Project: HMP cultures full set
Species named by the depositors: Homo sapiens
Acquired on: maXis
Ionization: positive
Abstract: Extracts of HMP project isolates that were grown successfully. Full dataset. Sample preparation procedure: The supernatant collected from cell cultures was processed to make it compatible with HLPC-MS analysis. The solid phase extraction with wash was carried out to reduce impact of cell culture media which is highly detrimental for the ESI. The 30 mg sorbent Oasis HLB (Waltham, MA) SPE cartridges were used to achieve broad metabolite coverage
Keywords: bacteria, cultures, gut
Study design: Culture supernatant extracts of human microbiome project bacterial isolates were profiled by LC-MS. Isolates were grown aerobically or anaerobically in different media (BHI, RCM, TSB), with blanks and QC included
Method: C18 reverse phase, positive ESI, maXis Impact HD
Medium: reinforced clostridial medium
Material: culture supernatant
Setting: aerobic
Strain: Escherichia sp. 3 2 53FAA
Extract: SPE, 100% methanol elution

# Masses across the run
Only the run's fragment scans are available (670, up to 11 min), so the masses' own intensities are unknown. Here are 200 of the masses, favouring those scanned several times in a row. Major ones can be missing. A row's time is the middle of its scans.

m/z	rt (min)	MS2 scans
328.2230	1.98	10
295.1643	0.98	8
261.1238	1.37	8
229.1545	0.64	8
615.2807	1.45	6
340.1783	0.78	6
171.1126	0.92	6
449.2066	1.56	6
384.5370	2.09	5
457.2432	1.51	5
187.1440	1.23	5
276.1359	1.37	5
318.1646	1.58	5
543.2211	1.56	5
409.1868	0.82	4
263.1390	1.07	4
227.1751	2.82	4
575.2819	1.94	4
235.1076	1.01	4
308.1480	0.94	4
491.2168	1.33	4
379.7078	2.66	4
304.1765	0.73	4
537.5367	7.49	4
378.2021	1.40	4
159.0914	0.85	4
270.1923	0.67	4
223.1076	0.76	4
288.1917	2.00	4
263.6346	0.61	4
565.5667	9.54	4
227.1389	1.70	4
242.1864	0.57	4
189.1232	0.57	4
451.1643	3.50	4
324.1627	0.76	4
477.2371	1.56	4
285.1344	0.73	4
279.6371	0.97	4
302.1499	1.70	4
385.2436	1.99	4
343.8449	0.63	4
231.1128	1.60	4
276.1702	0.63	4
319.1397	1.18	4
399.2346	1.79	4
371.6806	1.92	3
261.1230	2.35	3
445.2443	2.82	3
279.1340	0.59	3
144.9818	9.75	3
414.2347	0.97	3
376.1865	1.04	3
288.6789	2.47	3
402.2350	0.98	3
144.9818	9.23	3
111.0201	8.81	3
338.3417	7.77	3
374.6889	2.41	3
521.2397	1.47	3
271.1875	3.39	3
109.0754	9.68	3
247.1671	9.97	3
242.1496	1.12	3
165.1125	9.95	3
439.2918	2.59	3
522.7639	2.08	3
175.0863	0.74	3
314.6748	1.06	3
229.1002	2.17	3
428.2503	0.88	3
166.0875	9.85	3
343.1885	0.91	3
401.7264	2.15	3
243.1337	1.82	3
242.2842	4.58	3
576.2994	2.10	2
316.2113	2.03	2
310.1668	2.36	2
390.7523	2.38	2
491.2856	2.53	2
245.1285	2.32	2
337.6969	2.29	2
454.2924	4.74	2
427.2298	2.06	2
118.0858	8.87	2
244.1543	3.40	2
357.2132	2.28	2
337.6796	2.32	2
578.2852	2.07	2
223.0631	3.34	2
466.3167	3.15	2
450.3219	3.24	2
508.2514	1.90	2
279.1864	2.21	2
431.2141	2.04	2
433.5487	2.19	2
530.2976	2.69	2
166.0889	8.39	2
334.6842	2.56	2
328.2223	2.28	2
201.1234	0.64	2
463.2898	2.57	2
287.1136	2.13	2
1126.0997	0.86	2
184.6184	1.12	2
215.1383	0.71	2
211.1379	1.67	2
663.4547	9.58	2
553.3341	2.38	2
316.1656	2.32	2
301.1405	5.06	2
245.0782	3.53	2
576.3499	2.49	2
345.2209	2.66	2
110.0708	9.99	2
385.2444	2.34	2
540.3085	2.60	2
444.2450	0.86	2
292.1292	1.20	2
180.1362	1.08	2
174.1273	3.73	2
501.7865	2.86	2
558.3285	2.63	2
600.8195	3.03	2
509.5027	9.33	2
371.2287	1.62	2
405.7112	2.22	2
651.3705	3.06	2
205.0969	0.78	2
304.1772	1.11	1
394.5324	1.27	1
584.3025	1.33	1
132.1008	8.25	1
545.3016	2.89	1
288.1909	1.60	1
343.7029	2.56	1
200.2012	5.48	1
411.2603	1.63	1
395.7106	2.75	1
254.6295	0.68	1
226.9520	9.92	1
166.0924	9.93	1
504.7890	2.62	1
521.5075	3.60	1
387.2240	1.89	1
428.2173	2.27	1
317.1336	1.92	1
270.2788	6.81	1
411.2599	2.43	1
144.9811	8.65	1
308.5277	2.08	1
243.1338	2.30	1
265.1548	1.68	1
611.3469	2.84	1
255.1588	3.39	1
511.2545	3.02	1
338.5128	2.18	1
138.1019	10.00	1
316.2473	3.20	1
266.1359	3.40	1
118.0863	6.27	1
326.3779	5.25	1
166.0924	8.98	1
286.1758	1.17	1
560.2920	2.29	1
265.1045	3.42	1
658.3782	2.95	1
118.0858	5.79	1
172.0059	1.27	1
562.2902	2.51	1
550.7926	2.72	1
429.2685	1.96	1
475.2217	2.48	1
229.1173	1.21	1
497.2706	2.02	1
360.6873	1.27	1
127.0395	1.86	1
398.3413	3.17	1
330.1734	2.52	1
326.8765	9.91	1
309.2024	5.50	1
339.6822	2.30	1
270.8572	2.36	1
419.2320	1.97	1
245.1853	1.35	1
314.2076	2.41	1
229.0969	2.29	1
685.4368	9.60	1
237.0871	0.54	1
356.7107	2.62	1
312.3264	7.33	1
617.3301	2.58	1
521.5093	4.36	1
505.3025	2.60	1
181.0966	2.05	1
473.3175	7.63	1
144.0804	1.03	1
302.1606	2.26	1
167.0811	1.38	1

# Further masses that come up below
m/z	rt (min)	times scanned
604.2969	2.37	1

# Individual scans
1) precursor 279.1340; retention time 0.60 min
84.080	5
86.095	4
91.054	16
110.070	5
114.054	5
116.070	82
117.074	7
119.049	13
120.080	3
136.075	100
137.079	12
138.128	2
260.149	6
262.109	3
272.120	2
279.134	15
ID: C14H18N2O4, [M+H]+: tyrosyl-proline or an isomer (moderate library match). NC(Cc1ccc(O)cc1)C(=O)N1CCCC1C(=O)O. Compound class: Organic acids and derivatives > Carboxylic acids and derivatives.
Peaks: 84.080 = C5H10N+ (C9H9NO4 lost); 86.095 = C5H12N+ (C9H7NO4 lost); 91.054 = C7H7+ (C7H12N2O4 lost); 114.054 = C5H8NO2+ (C9H11NO2 lost); 116.070 = C5H10NO2+ (C9H9NO2 lost); 119.049 = C8H7O+ (C6H12N2O3 lost); 136.075 = C8H10NO+ (C6H9NO3 lost); 262.109 = C14H16NO4+ (NH3 lost); 279.134 = C14H19N2O4+ (precursor)

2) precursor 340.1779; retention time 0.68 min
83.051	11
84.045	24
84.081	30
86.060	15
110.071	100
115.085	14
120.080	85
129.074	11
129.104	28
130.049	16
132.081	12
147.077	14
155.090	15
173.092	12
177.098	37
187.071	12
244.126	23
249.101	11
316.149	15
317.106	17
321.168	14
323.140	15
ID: Tentatively Alogliptin, Cn1c(=O)cc(N2CCCC(N)C2)n(Cc2ccccc2C#N)c1=O or a related isomer (C18H21N5O2, [M+H]+). This scan alone may not settle the call.
Peaks: 84.045 = C4H6NO+; 84.081 = C5H10N+; 86.060 = C4H8NO+; 110.071 = C5H8N3+; 132.081 = C9H10N+; 249.101 = C16H13N2O+ (C2H9N3O lost)
Ranked candidates for C18H21N5O2 [M+H]+: Alogliptin, Cn1c(=O)cc(N2CCCC(N)C2)n(Cc2ccccc2C#N)c1=O, p=0.33; something else, p=0.67

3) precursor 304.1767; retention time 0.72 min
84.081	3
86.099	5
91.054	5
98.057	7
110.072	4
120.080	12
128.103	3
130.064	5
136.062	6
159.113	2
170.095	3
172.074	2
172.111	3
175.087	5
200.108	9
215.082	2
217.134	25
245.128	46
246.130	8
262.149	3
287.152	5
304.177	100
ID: Likely N=C(N)NCCCC1NC(=O)C(Cc2ccccc2)NC1=O or a close isomer (C15H21N5O2, [M+H]+). Class: Carboxylic acids and derivatives.
Peaks: 84.081 = C5H10N+; 91.054 = C7H7+; 130.064 = C9H8N+ (C6H14N4O2 lost); 136.062 = C5H6N5+ (C10H16O2 lost); 159.113 = C7H15N2O2+ (C8H7N3 lost); 170.095 = C12H12N+ (C3H10N4O2 lost); 172.111 = C12H14N+ (C3H8N4O2 lost); 175.087 = C10H11N2O+ (C5H11N3O lost); 200.108 = C13H14NO+ (C2H8N4O lost); 215.082 = C12H11N2O2+ (C3H11N3 lost); 217.134 = C13H17N2O+ (C2H5N3O lost); 245.128 = C14H17N2O2+ (CH5N3 lost); 287.152 = C15H19N4O2+ (NH3 lost); 304.177 = C15H22N5O2+ (precursor)

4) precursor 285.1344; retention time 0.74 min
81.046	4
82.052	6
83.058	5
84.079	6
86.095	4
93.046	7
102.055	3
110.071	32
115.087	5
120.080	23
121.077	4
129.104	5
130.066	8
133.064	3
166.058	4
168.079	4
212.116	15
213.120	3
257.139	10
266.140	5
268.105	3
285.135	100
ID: Likely CYCLO(-HIS-PHE), O=C1NC(Cc2cnc[nH]2)C(=O)NC1Cc1ccccc1 or a close isomer (C15H16N4O2, [M+H]+). Class: Carboxylic acids and derivatives.
Peaks: 81.046 = C4H5N2+; 86.095 = C5H12N+ (C10H5N3O2 lost); 102.055 = C4H8NO2+ (C11H9N3 lost); 110.071 = C5H8N3+ (C10H9NO2 lost); 115.087 = C5H11N2O+ (C10H6N2O lost); 121.077 = C7H9N2+ (C8H8N2O2 lost); 133.064 = C9H9O+ (C6H8N4O lost); 257.139 = C14H17N4O+ (CO lost); 285.135 = C15H17N4O2+ (precursor)

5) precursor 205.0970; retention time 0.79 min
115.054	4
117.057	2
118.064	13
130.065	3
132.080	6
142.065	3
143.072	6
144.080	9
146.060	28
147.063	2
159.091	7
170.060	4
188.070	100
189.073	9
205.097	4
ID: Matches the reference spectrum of Tryptophan. Formula C11H12N2O2, ion [M+H]+, structure c1ccc2[nH]cc(CC(N)C(=O)O)c2c1. The spectrum does not separate it from O=C(O)CNCc1c[nH]c2ccccc12. Compound class: Indoles and derivatives.
Peaks: 115.054 = C9H7+ (C2H6N2O2 lost); 118.064 = C8H8N+ (C3H5NO2 lost); 130.065 = C9H8N+ (C2H5NO2 lost); 132.080 = C9H10N+ (C2H3NO2 lost); 142.065 = C10H8N+ (CH5NO2 lost); 144.080 = C10H10N+ (CH3NO2 lost); 146.060 = C9H8NO+ (C2H5NO lost); 159.091 = C10H11N2+ (CH2O2 lost); 170.060 = C11H8NO+ (H2O + NH3 lost); 188.070 = C11H10NO2+ (NH3 lost); 205.097 = C11H13N2O2+ (precursor)

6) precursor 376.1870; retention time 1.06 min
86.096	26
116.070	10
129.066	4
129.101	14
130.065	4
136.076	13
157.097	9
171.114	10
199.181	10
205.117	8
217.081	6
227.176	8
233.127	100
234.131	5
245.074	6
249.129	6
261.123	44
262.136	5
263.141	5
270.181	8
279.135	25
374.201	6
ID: Tentatively Pro-Tyr-Pro, O=C(NC(Cc1ccc(O)cc1)C(=O)N1CCCC1C(=O)O)C1CCCN1 or a related isomer (C19H25N3O5, [M+H]+).
Peaks: 86.096 = C5H12N+; 116.070 = C5H10NO2+; 129.101 = C6H13N2O+; 130.065 = C9H8N+; 136.076 = C8H10NO+; 157.097 = C7H13N2O2+; 205.117 = C8H17N2O4+ (C11H9NO lost); 217.081 = C8H13N2O5+ (C11H13N lost); 233.127 = C13H17N2O2+ (C6H9NO3 lost); 261.123 = C14H17N2O3+ (C5H9NO2 lost); 279.135 = C14H19N2O4+ (C5H7NO lost)
Ranked candidates for C19H25N3O5 [M+H]+: Pro-Tyr-Pro, O=C(NC(Cc1ccc(O)cc1)C(=O)N1CCCC1C(=O)O)C1CCCN1, p=0.17; something else, p=0.83

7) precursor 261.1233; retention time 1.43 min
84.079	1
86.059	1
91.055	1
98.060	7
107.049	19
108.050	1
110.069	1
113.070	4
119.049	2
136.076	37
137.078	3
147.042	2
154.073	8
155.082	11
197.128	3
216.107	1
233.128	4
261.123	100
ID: Tentative: cyclo(tyrosyl-prolyl) (C14H16N2O3, [M+H]+), O=C1C(Cc2ccc(O)cc2)N=C(O)C2CCCN12, or a close isomer. Class: Carboxylic acids and derivatives.
Peaks: 91.055 = C7H7+ (C7H10N2O3 lost); 98.060 = C5H8NO+ (C9H9NO2 lost); 107.049 = C7H7O+ (C7H10N2O2 lost); 113.070 = C5H9N2O+ (C9H8O2 lost); 119.049 = C8H7O+ (C6H10N2O2 lost); 136.076 = C8H10NO+ (C6H7NO2 lost); 154.073 = C7H10N2O2+•; 155.082 = C7H11N2O2+ (C7H6O lost); 233.128 = C13H17N2O2+ (CO lost); 261.123 = C14H17N2O3+ (precursor)

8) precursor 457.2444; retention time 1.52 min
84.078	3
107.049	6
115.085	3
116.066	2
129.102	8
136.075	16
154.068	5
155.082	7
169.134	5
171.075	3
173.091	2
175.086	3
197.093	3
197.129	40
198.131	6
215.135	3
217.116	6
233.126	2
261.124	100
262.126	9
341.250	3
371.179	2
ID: Tentatively Mabetailiamide, CC(C)C1NC(=O)C2CCCN2C(=O)C(Cc2ccc(O)cc2)NC(=O)C2CCCN2C1=O or a related isomer (C24H32N4O5, [M+H]+). Class: Carboxylic acids and derivatives.
Peaks: 107.049 = C7H7O+; 129.102 = C6H13N2O+; 136.075 = C8H10NO+; 155.082 = C7H11N2O2+; 169.134 = C9H17N2O+; 197.129 = C10H17N2O2+; 217.116 = C9H17N2O4+; 261.124 = C14H17N2O3+ (C10H16N2O2 lost)

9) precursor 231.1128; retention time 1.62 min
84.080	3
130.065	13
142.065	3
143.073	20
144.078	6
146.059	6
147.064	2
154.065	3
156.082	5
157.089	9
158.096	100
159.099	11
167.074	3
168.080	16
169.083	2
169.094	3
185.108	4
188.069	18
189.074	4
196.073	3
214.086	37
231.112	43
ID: Level 2: Tetrahydroharman-3-carboxylic acid | C13H14N2O2 | [M+H]+ | CC1NC(C(=O)O)Cc2c1[nH]c1ccccc21 No standard was run, so an isomer is possible. (Alkaloids and derivatives > Harmala alkaloids).
Peaks: 130.065 = C9H8N+ indolylmethyl (quinolinium); 142.065 = C10H8N+ (C3H7NO2 lost); 143.073 = C10H9N+•; 146.059 = C9H8NO+ (C4H7NO lost); 154.065 = C11H8N+ (C2H7NO2 lost); 156.082 = C11H10N+ (C2H5NO2 lost); 158.096 = C11H12N+ (C2H3NO2 lost); 168.080 = C12H10N+ (CH5NO2 lost); 185.108 = C12H13N2+ (CH2O2 lost); 188.069 = C11H10NO2+ (C2H5N lost); 214.086 = C13H12NO2+ (NH3 lost); 231.112 = C13H15N2O2+ (precursor)

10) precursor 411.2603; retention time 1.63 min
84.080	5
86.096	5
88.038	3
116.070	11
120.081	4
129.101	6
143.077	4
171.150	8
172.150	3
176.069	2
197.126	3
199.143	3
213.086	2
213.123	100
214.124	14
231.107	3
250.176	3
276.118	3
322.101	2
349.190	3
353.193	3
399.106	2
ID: Likely CC(C)C(N)C(=O)NC(C(=O)N1CCCC1C(=O)N1CCCC1C(=O)O)C(C)C or a close isomer (C20H34N4O5, [M+H]+). Class: Polypeptides.
Peaks: 84.080 = C5H10N+; 86.096 = C5H12N+; 116.070 = C5H10NO2+; 129.101 = C6H13N2O+; 171.150 = C9H19N2O+; 213.123 = C10H17N2O3+ (C10H18N2O2 lost)

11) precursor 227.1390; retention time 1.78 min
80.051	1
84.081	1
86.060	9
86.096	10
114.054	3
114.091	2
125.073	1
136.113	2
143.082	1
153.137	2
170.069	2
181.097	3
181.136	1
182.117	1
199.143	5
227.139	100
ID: Neutral formula C11H18N2O3 ([M+H]+); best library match cyclo(L-Leu-L-4-Hyp), SMILES CC(C)CC1NC(=O)C2CC(O)CN2C1=O. No standard was run, so an isomer is possible. Class: Carboxylic acids and derivatives.
Peaks: 86.060 = C4H8NO+ (C7H11NO2 lost); 86.096 = C5H12N+ (C6H7NO3 lost); 114.054 = C5H8NO2+ (C6H11NO lost); 114.091 = C6H12NO+ (C5H7NO2 lost); 136.113 = C9H14N+ (C2H5NO3 lost); 143.082 = C6H11N2O2+ (C5H8O lost); 153.137 = C9H17N2+ (C2H2O3 lost); 199.143 = C10H19N2O2+ (CO lost); 227.139 = C11H19N2O3+ (precursor)

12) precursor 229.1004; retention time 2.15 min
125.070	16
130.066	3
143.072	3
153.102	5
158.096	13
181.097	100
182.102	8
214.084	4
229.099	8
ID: Tentatively cyclo(methionylpropyl), CSCCC1NC(=O)C2CCCN2C1=O or a related isomer (C10H16N2O2S, [M+H]+). Class: Carboxylic acids and derivatives.
Peaks: 125.070 = C6H9N2O+ (C4H8OS lost); 153.102 = C8H13N2O+ (C2H4OS lost); 181.097 = C9H13N2O2+ (CH4S lost); 229.099 = C10H17N2O2S+ (precursor)

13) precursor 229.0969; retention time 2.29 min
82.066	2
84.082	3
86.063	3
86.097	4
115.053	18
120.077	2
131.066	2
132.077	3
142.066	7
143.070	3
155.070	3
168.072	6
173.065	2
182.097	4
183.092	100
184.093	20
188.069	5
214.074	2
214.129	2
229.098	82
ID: [M+H]+ of C13H12N2O2; best candidate, uncertain: CC1=NC(C(=O)O)Cc2c1[nH]c1ccccc21.
Peaks: 115.053 = C9H7+ (C4H6N2O2 lost); 142.066 = C10H8N+ (C3H5NO2 lost); 183.092 = C12H11N2+ (CH2O2 lost); 188.069 = C11H10NO2+ (C2H3N lost); 229.098 = C13H13N2O2+ (precursor)
Ranked candidates for C13H12N2O2 [M+H]+: CC1=NC(C(=O)O)Cc2c1[nH]c1ccccc21, p=0.70; something else, p=0.30

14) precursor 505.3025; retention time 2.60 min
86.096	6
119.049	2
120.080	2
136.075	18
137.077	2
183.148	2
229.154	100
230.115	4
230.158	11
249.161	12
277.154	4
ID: Tentatively CCC(C)C(NC(=O)C1CCCN1C(=O)C(NC(=O)C(N)Cc1ccc(O)cc1)C(C)CC)C(=O)O or a related isomer (C26H40N4O6, [M+H]+). Class: Polypeptides.
Peaks: 86.096 = C5H12N+; 136.075 = C8H10NO+; 229.154 = C11H21N2O3+; 249.161 = C14H21N2O2+; 277.154 = C15H21N2O3+
Ranked candidates for C26H40N4O6 [M+H]+: CCC(C)C(NC(=O)C1CCCN1C(=O)C(NC(=O)C(N)Cc1ccc(O)cc1)C(C)CC)C(=O)O, p=0.38; CCC(C)C(NC(=O)C1CCCN1C(=O)C(CC(C)C)NC(=O)C(N)Cc1ccc(O)cc1)C(=O)O (in silico), p=0.03; CCC(C)C(NC(=O)C(N)Cc1ccc(O)cc1)C(=O)N1CCCC1C(=O)NC(CC(C)C)C(=O)O (in silico), p=0.03; something else, p=0.56

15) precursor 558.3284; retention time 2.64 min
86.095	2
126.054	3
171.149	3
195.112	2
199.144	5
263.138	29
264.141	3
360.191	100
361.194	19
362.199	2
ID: Likely CC(C)C(N)C(=O)NC(C(=O)N1CCCC1C(=O)N1CCCC1C(=O)NC(Cc1ccccc1)C(=O)O)C(C)C or a close isomer (C29H43N5O6, [M+H]+). Class: Polypeptides.
Peaks: 199.144 = C10H19N2O2+; 263.138 = C14H19N2O3+; 360.191 = C19H26N3O4+ (C10H18N2O2 lost)

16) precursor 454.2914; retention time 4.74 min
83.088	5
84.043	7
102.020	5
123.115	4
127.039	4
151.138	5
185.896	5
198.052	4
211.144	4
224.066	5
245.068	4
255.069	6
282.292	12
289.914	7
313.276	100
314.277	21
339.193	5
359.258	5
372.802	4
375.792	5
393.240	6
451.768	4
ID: Lipid: LPE 16:0 (C21H44NO7P, [M+H]+). The spectrum gives chain length, not branching or attachment site.
Peaks: 84.043 = C4H6NO+; 127.039 = C6H7O3+; 198.052 = C5H13NO5P+; 224.066 = C7H15NO5P+; 339.193 = C15H32O6P+ (C6H13NO lost); 393.240 = C19H38O6P+ (C2H7NO lost)

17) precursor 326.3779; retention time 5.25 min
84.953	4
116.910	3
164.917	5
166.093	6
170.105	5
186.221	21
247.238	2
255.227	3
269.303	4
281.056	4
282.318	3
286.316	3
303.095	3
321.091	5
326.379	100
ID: Tentatively Didecyl-dimethylammonium, CCCCCCCCCC[N+](C)(C)CCCCCCCCCC or a related isomer (C22H48N, [M]+).

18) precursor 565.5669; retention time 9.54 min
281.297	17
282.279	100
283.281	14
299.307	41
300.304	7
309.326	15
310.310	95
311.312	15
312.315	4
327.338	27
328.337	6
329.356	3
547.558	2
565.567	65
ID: Likely N-[2-(hexadecanoylamino)ethyl]octadecanamide, CCCCCCCCCCCCCCCCCC(=O)NCCNC(=O)CCCCCCCCCCCCCCC or a close isomer (C36H72N2O2, [M+H]+). Class: Fatty Acyls.
Peaks: 282.279 = C18H36NO+; 299.307 = C18H39N2O+; 309.326 = C20H41N2+; 310.310 = C20H40NO+; 327.338 = C20H43N2O+; 565.567 = C36H73N2O2+ (precursor)

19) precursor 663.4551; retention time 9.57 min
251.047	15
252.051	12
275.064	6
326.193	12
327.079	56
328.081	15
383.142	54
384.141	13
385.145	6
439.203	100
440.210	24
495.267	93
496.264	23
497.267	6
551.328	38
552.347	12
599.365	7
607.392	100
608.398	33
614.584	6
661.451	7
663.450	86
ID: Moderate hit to Tris(2,4-di-tert-butylphenyl)phosphate, CC(C)(C)c1ccc(OP(=O)(Oc2ccc(C(C)(C)C)cc2C(C)(C)C)Oc2ccc(C(C)(C)C)cc2C(C)(C)C)c(C(C)(C)C)c1; C42H63O4P as [M+H]+. The formula is firmer than the structure. Compound class: Organic phosphoric acids and derivatives.
Peaks: 383.142 = C22H24O4P+; 439.203 = C26H32O4P+; 440.210 = C26H33O4P+•; 495.267 = C30H40O4P+ (C12H24 lost); 551.328 = C34H48O4P+ (C8H16 lost); 607.392 = C38H56O4P+ (C4H8 lost); 663.450 = C42H64O4P+ (precursor)

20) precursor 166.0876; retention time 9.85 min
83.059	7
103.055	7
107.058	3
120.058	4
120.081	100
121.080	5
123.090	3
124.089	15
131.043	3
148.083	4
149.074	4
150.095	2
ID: Tentatively Phenylalanine, NC(Cc1ccccc1)C(=O)O or a related isomer (C9H11NO2, [M+H]+).
Peaks: 103.055 = C8H7+ (CH5NO2 lost)
Ranked candidates for C9H11NO2 [M+H]+: Phenylalanine, NC(Cc1ccccc1)C(=O)O, p=0.44; something else, p=0.56

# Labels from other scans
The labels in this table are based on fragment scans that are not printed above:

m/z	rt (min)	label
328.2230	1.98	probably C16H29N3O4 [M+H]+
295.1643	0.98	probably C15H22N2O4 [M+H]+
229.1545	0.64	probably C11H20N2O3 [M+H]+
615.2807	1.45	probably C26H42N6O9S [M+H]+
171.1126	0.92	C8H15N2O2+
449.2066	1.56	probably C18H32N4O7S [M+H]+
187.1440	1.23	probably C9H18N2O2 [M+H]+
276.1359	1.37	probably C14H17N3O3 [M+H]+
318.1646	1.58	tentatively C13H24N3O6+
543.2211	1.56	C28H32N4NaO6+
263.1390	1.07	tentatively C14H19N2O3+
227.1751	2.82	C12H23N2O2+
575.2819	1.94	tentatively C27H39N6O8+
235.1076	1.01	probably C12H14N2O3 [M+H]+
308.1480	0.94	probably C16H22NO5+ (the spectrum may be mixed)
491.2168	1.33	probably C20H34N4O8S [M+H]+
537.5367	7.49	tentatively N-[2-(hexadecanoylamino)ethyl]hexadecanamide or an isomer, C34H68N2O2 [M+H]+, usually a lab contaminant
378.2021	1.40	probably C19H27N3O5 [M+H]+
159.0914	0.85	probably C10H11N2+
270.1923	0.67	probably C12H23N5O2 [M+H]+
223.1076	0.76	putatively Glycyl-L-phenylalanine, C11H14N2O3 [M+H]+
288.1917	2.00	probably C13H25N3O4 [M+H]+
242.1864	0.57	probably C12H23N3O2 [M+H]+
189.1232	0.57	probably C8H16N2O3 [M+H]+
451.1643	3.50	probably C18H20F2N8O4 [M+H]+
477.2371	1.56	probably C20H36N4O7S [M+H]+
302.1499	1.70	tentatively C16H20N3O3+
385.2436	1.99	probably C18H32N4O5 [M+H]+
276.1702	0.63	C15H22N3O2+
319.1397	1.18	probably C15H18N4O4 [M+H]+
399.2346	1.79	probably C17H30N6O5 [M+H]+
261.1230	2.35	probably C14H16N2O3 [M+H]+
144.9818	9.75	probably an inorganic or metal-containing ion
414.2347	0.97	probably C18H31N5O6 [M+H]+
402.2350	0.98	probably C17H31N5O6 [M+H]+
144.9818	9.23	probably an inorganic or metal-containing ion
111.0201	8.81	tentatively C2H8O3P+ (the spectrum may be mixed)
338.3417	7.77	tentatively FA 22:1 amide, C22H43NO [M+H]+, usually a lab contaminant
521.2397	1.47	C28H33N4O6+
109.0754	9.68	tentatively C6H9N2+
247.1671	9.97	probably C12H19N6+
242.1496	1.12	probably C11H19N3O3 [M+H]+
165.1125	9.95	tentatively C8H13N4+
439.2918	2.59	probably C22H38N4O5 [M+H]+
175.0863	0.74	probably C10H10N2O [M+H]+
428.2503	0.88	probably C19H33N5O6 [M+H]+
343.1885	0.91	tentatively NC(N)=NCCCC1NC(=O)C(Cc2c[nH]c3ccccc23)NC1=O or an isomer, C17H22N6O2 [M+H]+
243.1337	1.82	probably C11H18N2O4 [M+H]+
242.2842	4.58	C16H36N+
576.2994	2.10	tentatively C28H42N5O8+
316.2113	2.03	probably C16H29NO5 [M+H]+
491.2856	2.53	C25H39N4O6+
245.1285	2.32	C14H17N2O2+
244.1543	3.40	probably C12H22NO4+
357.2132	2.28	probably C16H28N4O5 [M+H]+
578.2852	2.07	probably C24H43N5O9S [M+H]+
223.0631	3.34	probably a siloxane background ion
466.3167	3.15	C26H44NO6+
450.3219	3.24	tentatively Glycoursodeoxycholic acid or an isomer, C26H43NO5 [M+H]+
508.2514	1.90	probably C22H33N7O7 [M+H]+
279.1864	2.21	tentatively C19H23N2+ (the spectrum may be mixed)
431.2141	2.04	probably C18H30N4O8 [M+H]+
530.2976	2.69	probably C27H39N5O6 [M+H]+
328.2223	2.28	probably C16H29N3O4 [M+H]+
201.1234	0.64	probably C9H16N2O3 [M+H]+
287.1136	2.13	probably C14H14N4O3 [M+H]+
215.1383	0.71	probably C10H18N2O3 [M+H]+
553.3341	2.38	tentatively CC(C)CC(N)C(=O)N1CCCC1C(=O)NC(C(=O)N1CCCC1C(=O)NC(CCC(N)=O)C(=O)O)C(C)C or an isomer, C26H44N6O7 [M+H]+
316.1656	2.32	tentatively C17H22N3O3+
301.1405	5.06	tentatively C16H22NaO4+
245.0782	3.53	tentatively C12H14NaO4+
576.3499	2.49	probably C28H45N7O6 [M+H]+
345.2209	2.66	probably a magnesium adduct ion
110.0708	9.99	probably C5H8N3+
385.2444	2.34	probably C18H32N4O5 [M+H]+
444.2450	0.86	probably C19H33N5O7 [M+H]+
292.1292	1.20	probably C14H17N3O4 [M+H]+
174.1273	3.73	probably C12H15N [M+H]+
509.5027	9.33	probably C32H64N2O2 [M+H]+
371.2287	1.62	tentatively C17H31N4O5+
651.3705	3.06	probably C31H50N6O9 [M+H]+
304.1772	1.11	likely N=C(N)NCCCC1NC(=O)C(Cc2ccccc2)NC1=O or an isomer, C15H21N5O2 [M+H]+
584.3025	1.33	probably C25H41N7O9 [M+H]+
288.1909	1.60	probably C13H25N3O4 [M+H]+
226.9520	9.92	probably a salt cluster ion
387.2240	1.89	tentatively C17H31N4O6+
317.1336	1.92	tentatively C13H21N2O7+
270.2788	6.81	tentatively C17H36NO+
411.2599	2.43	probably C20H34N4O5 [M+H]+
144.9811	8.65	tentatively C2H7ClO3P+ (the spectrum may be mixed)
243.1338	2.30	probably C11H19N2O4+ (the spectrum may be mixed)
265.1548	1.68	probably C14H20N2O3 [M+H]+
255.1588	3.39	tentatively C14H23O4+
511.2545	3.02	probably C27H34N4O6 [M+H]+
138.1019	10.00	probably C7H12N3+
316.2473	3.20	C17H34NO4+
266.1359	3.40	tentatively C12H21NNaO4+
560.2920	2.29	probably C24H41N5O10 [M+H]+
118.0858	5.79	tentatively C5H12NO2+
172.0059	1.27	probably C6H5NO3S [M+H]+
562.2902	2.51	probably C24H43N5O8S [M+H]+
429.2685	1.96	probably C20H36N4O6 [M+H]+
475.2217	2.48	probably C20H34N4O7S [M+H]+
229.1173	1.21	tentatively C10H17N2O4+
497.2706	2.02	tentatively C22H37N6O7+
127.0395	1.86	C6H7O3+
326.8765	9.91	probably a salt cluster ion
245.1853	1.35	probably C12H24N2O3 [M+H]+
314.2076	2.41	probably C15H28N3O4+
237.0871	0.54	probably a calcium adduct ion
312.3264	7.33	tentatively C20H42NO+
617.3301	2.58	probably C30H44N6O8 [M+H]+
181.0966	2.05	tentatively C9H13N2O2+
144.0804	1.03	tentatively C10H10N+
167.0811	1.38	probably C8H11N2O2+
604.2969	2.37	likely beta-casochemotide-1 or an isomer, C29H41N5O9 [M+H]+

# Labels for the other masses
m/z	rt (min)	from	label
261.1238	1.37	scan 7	tentatively cyclo(tyrosyl-prolyl) or an isomer, C14H16N2O3 [M+H]+
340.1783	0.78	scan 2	tentatively Alogliptin or an isomer, C18H21N5O2 [M+H]+
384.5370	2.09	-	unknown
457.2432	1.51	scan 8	tentatively Mabetailiamide or an isomer, C24H32N4O5 [M+H]+
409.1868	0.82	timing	probably [2M+H]+ of the molecule that gives 205.0969 (putatively Tryptophan or an isomer)
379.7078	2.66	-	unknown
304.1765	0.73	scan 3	likely N=C(N)NCCCC1NC(=O)C(Cc2ccccc2)NC1=O or an isomer, C15H21N5O2 [M+H]+
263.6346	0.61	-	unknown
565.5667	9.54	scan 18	likely N-[2-(hexadecanoylamino)ethyl]octadecanamide or an isomer, C36H72N2O2 [M+H]+, usually a lab contaminant
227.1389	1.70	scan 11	putatively cyclo(L-Leu-L-4-Hyp) or an isomer, C11H18N2O3 [M+H]+
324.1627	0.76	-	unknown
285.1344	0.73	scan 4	likely CYCLO(-HIS-PHE) or an isomer, C15H16N4O2 [M+H]+
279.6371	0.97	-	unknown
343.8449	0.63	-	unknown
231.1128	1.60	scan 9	putatively Tetrahydroharman-3-carboxylic acid, C13H14N2O2 [M+H]+
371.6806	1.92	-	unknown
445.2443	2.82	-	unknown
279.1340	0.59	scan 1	tentatively tyrosyl-proline or an isomer, C14H18N2O4 [M+H]+
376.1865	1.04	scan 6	tentatively Pro-Tyr-Pro or an isomer, C19H25N3O5 [M+H]+
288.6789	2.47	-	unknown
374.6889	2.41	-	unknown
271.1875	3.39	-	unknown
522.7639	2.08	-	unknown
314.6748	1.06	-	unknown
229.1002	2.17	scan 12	tentatively cyclo(methionylpropyl) or an isomer, C10H16N2O2S [M+H]+
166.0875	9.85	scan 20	tentatively Phenylalanine or an isomer, C9H11NO2 [M+H]+
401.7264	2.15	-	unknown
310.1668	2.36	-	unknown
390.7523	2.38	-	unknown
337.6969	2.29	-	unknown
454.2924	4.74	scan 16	LPE 16:0, C21H44NO7P [M+H]+
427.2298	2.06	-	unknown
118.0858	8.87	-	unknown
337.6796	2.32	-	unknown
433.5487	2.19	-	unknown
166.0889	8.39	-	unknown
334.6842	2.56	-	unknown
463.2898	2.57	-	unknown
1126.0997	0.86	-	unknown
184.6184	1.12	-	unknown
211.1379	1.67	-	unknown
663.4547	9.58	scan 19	tentatively Tris(2,4-di-tert-butylphenyl)phosphate or an isomer, C42H63O4P [M+H]+, usually a lab contaminant
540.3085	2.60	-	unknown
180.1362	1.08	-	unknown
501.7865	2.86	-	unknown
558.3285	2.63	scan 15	likely CC(C)C(N)C(=O)NC(C(=O)N1CCCC1C(=O)N1CCCC1C(=O)NC(Cc1ccccc1)C(=O)O)C(C)C or an isomer, C29H43N5O6 [M+H]+
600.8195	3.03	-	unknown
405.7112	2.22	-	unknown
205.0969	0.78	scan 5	putatively Tryptophan or an isomer, C11H12N2O2 [M+H]+
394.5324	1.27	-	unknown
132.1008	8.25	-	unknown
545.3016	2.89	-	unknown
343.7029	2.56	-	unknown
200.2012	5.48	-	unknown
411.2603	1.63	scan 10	likely CC(C)C(N)C(=O)NC(C(=O)N1CCCC1C(=O)N1CCCC1C(=O)O)C(C)C or an isomer, C20H34N4O5 [M+H]+
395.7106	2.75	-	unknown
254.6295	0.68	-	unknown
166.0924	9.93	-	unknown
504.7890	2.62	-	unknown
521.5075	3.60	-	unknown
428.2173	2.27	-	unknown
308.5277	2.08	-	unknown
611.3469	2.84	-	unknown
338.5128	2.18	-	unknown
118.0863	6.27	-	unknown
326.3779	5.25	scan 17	tentatively Didecyl-dimethylammonium or an isomer, C22H48N [M]+, usually a lab contaminant
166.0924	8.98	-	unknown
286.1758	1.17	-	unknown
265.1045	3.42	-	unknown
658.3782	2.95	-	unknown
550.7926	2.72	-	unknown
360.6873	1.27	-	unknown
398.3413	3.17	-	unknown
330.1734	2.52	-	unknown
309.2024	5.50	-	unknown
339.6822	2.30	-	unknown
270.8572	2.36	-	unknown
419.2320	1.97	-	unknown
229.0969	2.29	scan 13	tentatively CC1=NC(C(=O)O)Cc2c1[nH]c1ccccc21, C13H12N2O2 [M+H]+
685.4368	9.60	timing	probably [M+Na]+ of the molecule that gives 663.4547 (tentatively Tris(2,4-di-tert-butylphenyl)phosphate or an isomer), usually a lab contaminant
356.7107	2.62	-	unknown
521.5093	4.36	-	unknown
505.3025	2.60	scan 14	tentatively CCC(C)C(NC(=O)C1CCCN1C(=O)C(NC(=O)C(N)Cc1ccc(O)cc1)C(C)CC)C(=O)O or an isomer, C26H40N4O6 [M+H]+
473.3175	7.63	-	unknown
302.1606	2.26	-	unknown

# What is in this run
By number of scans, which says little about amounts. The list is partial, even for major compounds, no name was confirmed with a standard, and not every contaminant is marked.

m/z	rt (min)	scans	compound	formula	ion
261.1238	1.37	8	tentatively cyclo(tyrosyl-prolyl) or an isomer	C14H16N2O3	[M+H]+
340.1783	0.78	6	tentatively Alogliptin or an isomer	C18H21N5O2	[M+H]+
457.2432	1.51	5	tentatively Mabetailiamide or an isomer	C24H32N4O5	[M+H]+
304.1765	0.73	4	likely N=C(N)NCCCC1NC(=O)C(Cc2ccccc2)NC1=O or an isomer	C15H21N5O2	[M+H]+
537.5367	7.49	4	tentatively N-[2-(hexadecanoylamino)ethyl]hexadecanamide or an isomer, usually a lab contaminant	C34H68N2O2	[M+H]+
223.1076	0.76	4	putatively Glycyl-L-phenylalanine	C11H14N2O3	[M+H]+
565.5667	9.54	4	likely N-[2-(hexadecanoylamino)ethyl]octadecanamide or an isomer, usually a lab contaminant	C36H72N2O2	[M+H]+
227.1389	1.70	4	putatively cyclo(L-Leu-L-4-Hyp) or an isomer	C11H18N2O3	[M+H]+
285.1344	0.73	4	likely CYCLO(-HIS-PHE) or an isomer	C15H16N4O2	[M+H]+
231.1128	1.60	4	putatively Tetrahydroharman-3-carboxylic acid	C13H14N2O2	[M+H]+
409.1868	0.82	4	putatively Tryptophan or an isomer	C11H12N2O2	probably [2M+H]+
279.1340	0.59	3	tentatively tyrosyl-proline or an isomer	C14H18N2O4	[M+H]+
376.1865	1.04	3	tentatively Pro-Tyr-Pro or an isomer	C19H25N3O5	[M+H]+
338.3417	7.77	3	tentatively FA 22:1 amide, usually a lab contaminant	C22H43NO	[M+H]+
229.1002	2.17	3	tentatively cyclo(methionylpropyl) or an isomer	C10H16N2O2S	[M+H]+
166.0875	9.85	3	tentatively Phenylalanine or an isomer	C9H11NO2	[M+H]+
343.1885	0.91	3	tentatively NC(N)=NCCCC1NC(=O)C(Cc2c[nH]c3ccccc23)NC1=O or an isomer	C17H22N6O2	[M+H]+
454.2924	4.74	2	LPE 16:0	C21H44NO7P	[M+H]+
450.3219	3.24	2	tentatively Glycoursodeoxycholic acid or an isomer	C26H43NO5	[M+H]+
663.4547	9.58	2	tentatively Tris(2,4-di-tert-butylphenyl)phosphate or an isomer, usually a lab contaminant	C42H63O4P	[M+H]+
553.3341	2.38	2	tentatively CC(C)CC(N)C(=O)N1CCCC1C(=O)NC(C(=O)N1CCCC1C(=O)NC(CCC(N)=O)C(=O)O)C(C)C or an isomer	C26H44N6O7	[M+H]+
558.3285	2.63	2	likely CC(C)C(N)C(=O)NC(C(=O)N1CCCC1C(=O)N1CCCC1C(=O)NC(Cc1ccccc1)C(=O)O)C(C)C or an isomer	C29H43N5O6	[M+H]+
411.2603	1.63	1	likely CC(C)C(N)C(=O)NC(C(=O)N1CCCC1C(=O)N1CCCC1C(=O)O)C(C)C or an isomer	C20H34N4O5	[M+H]+
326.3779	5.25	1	tentatively Didecyl-dimethylammonium or an isomer, usually a lab contaminant	C22H48N	[M]+
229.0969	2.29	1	tentatively CC1=NC(C(=O)O)Cc2c1[nH]c1ccccc21	C13H12N2O2	[M+H]+
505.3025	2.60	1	tentatively CCC(C)C(NC(=O)C1CCCN1C(=O)C(NC(=O)C(N)Cc1ccc(O)cc1)C(C)CC)C(=O)O or an isomer	C26H40N4O6	[M+H]+
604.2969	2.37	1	likely beta-casochemotide-1 or an isomer	C29H41N5O9	[M+H]+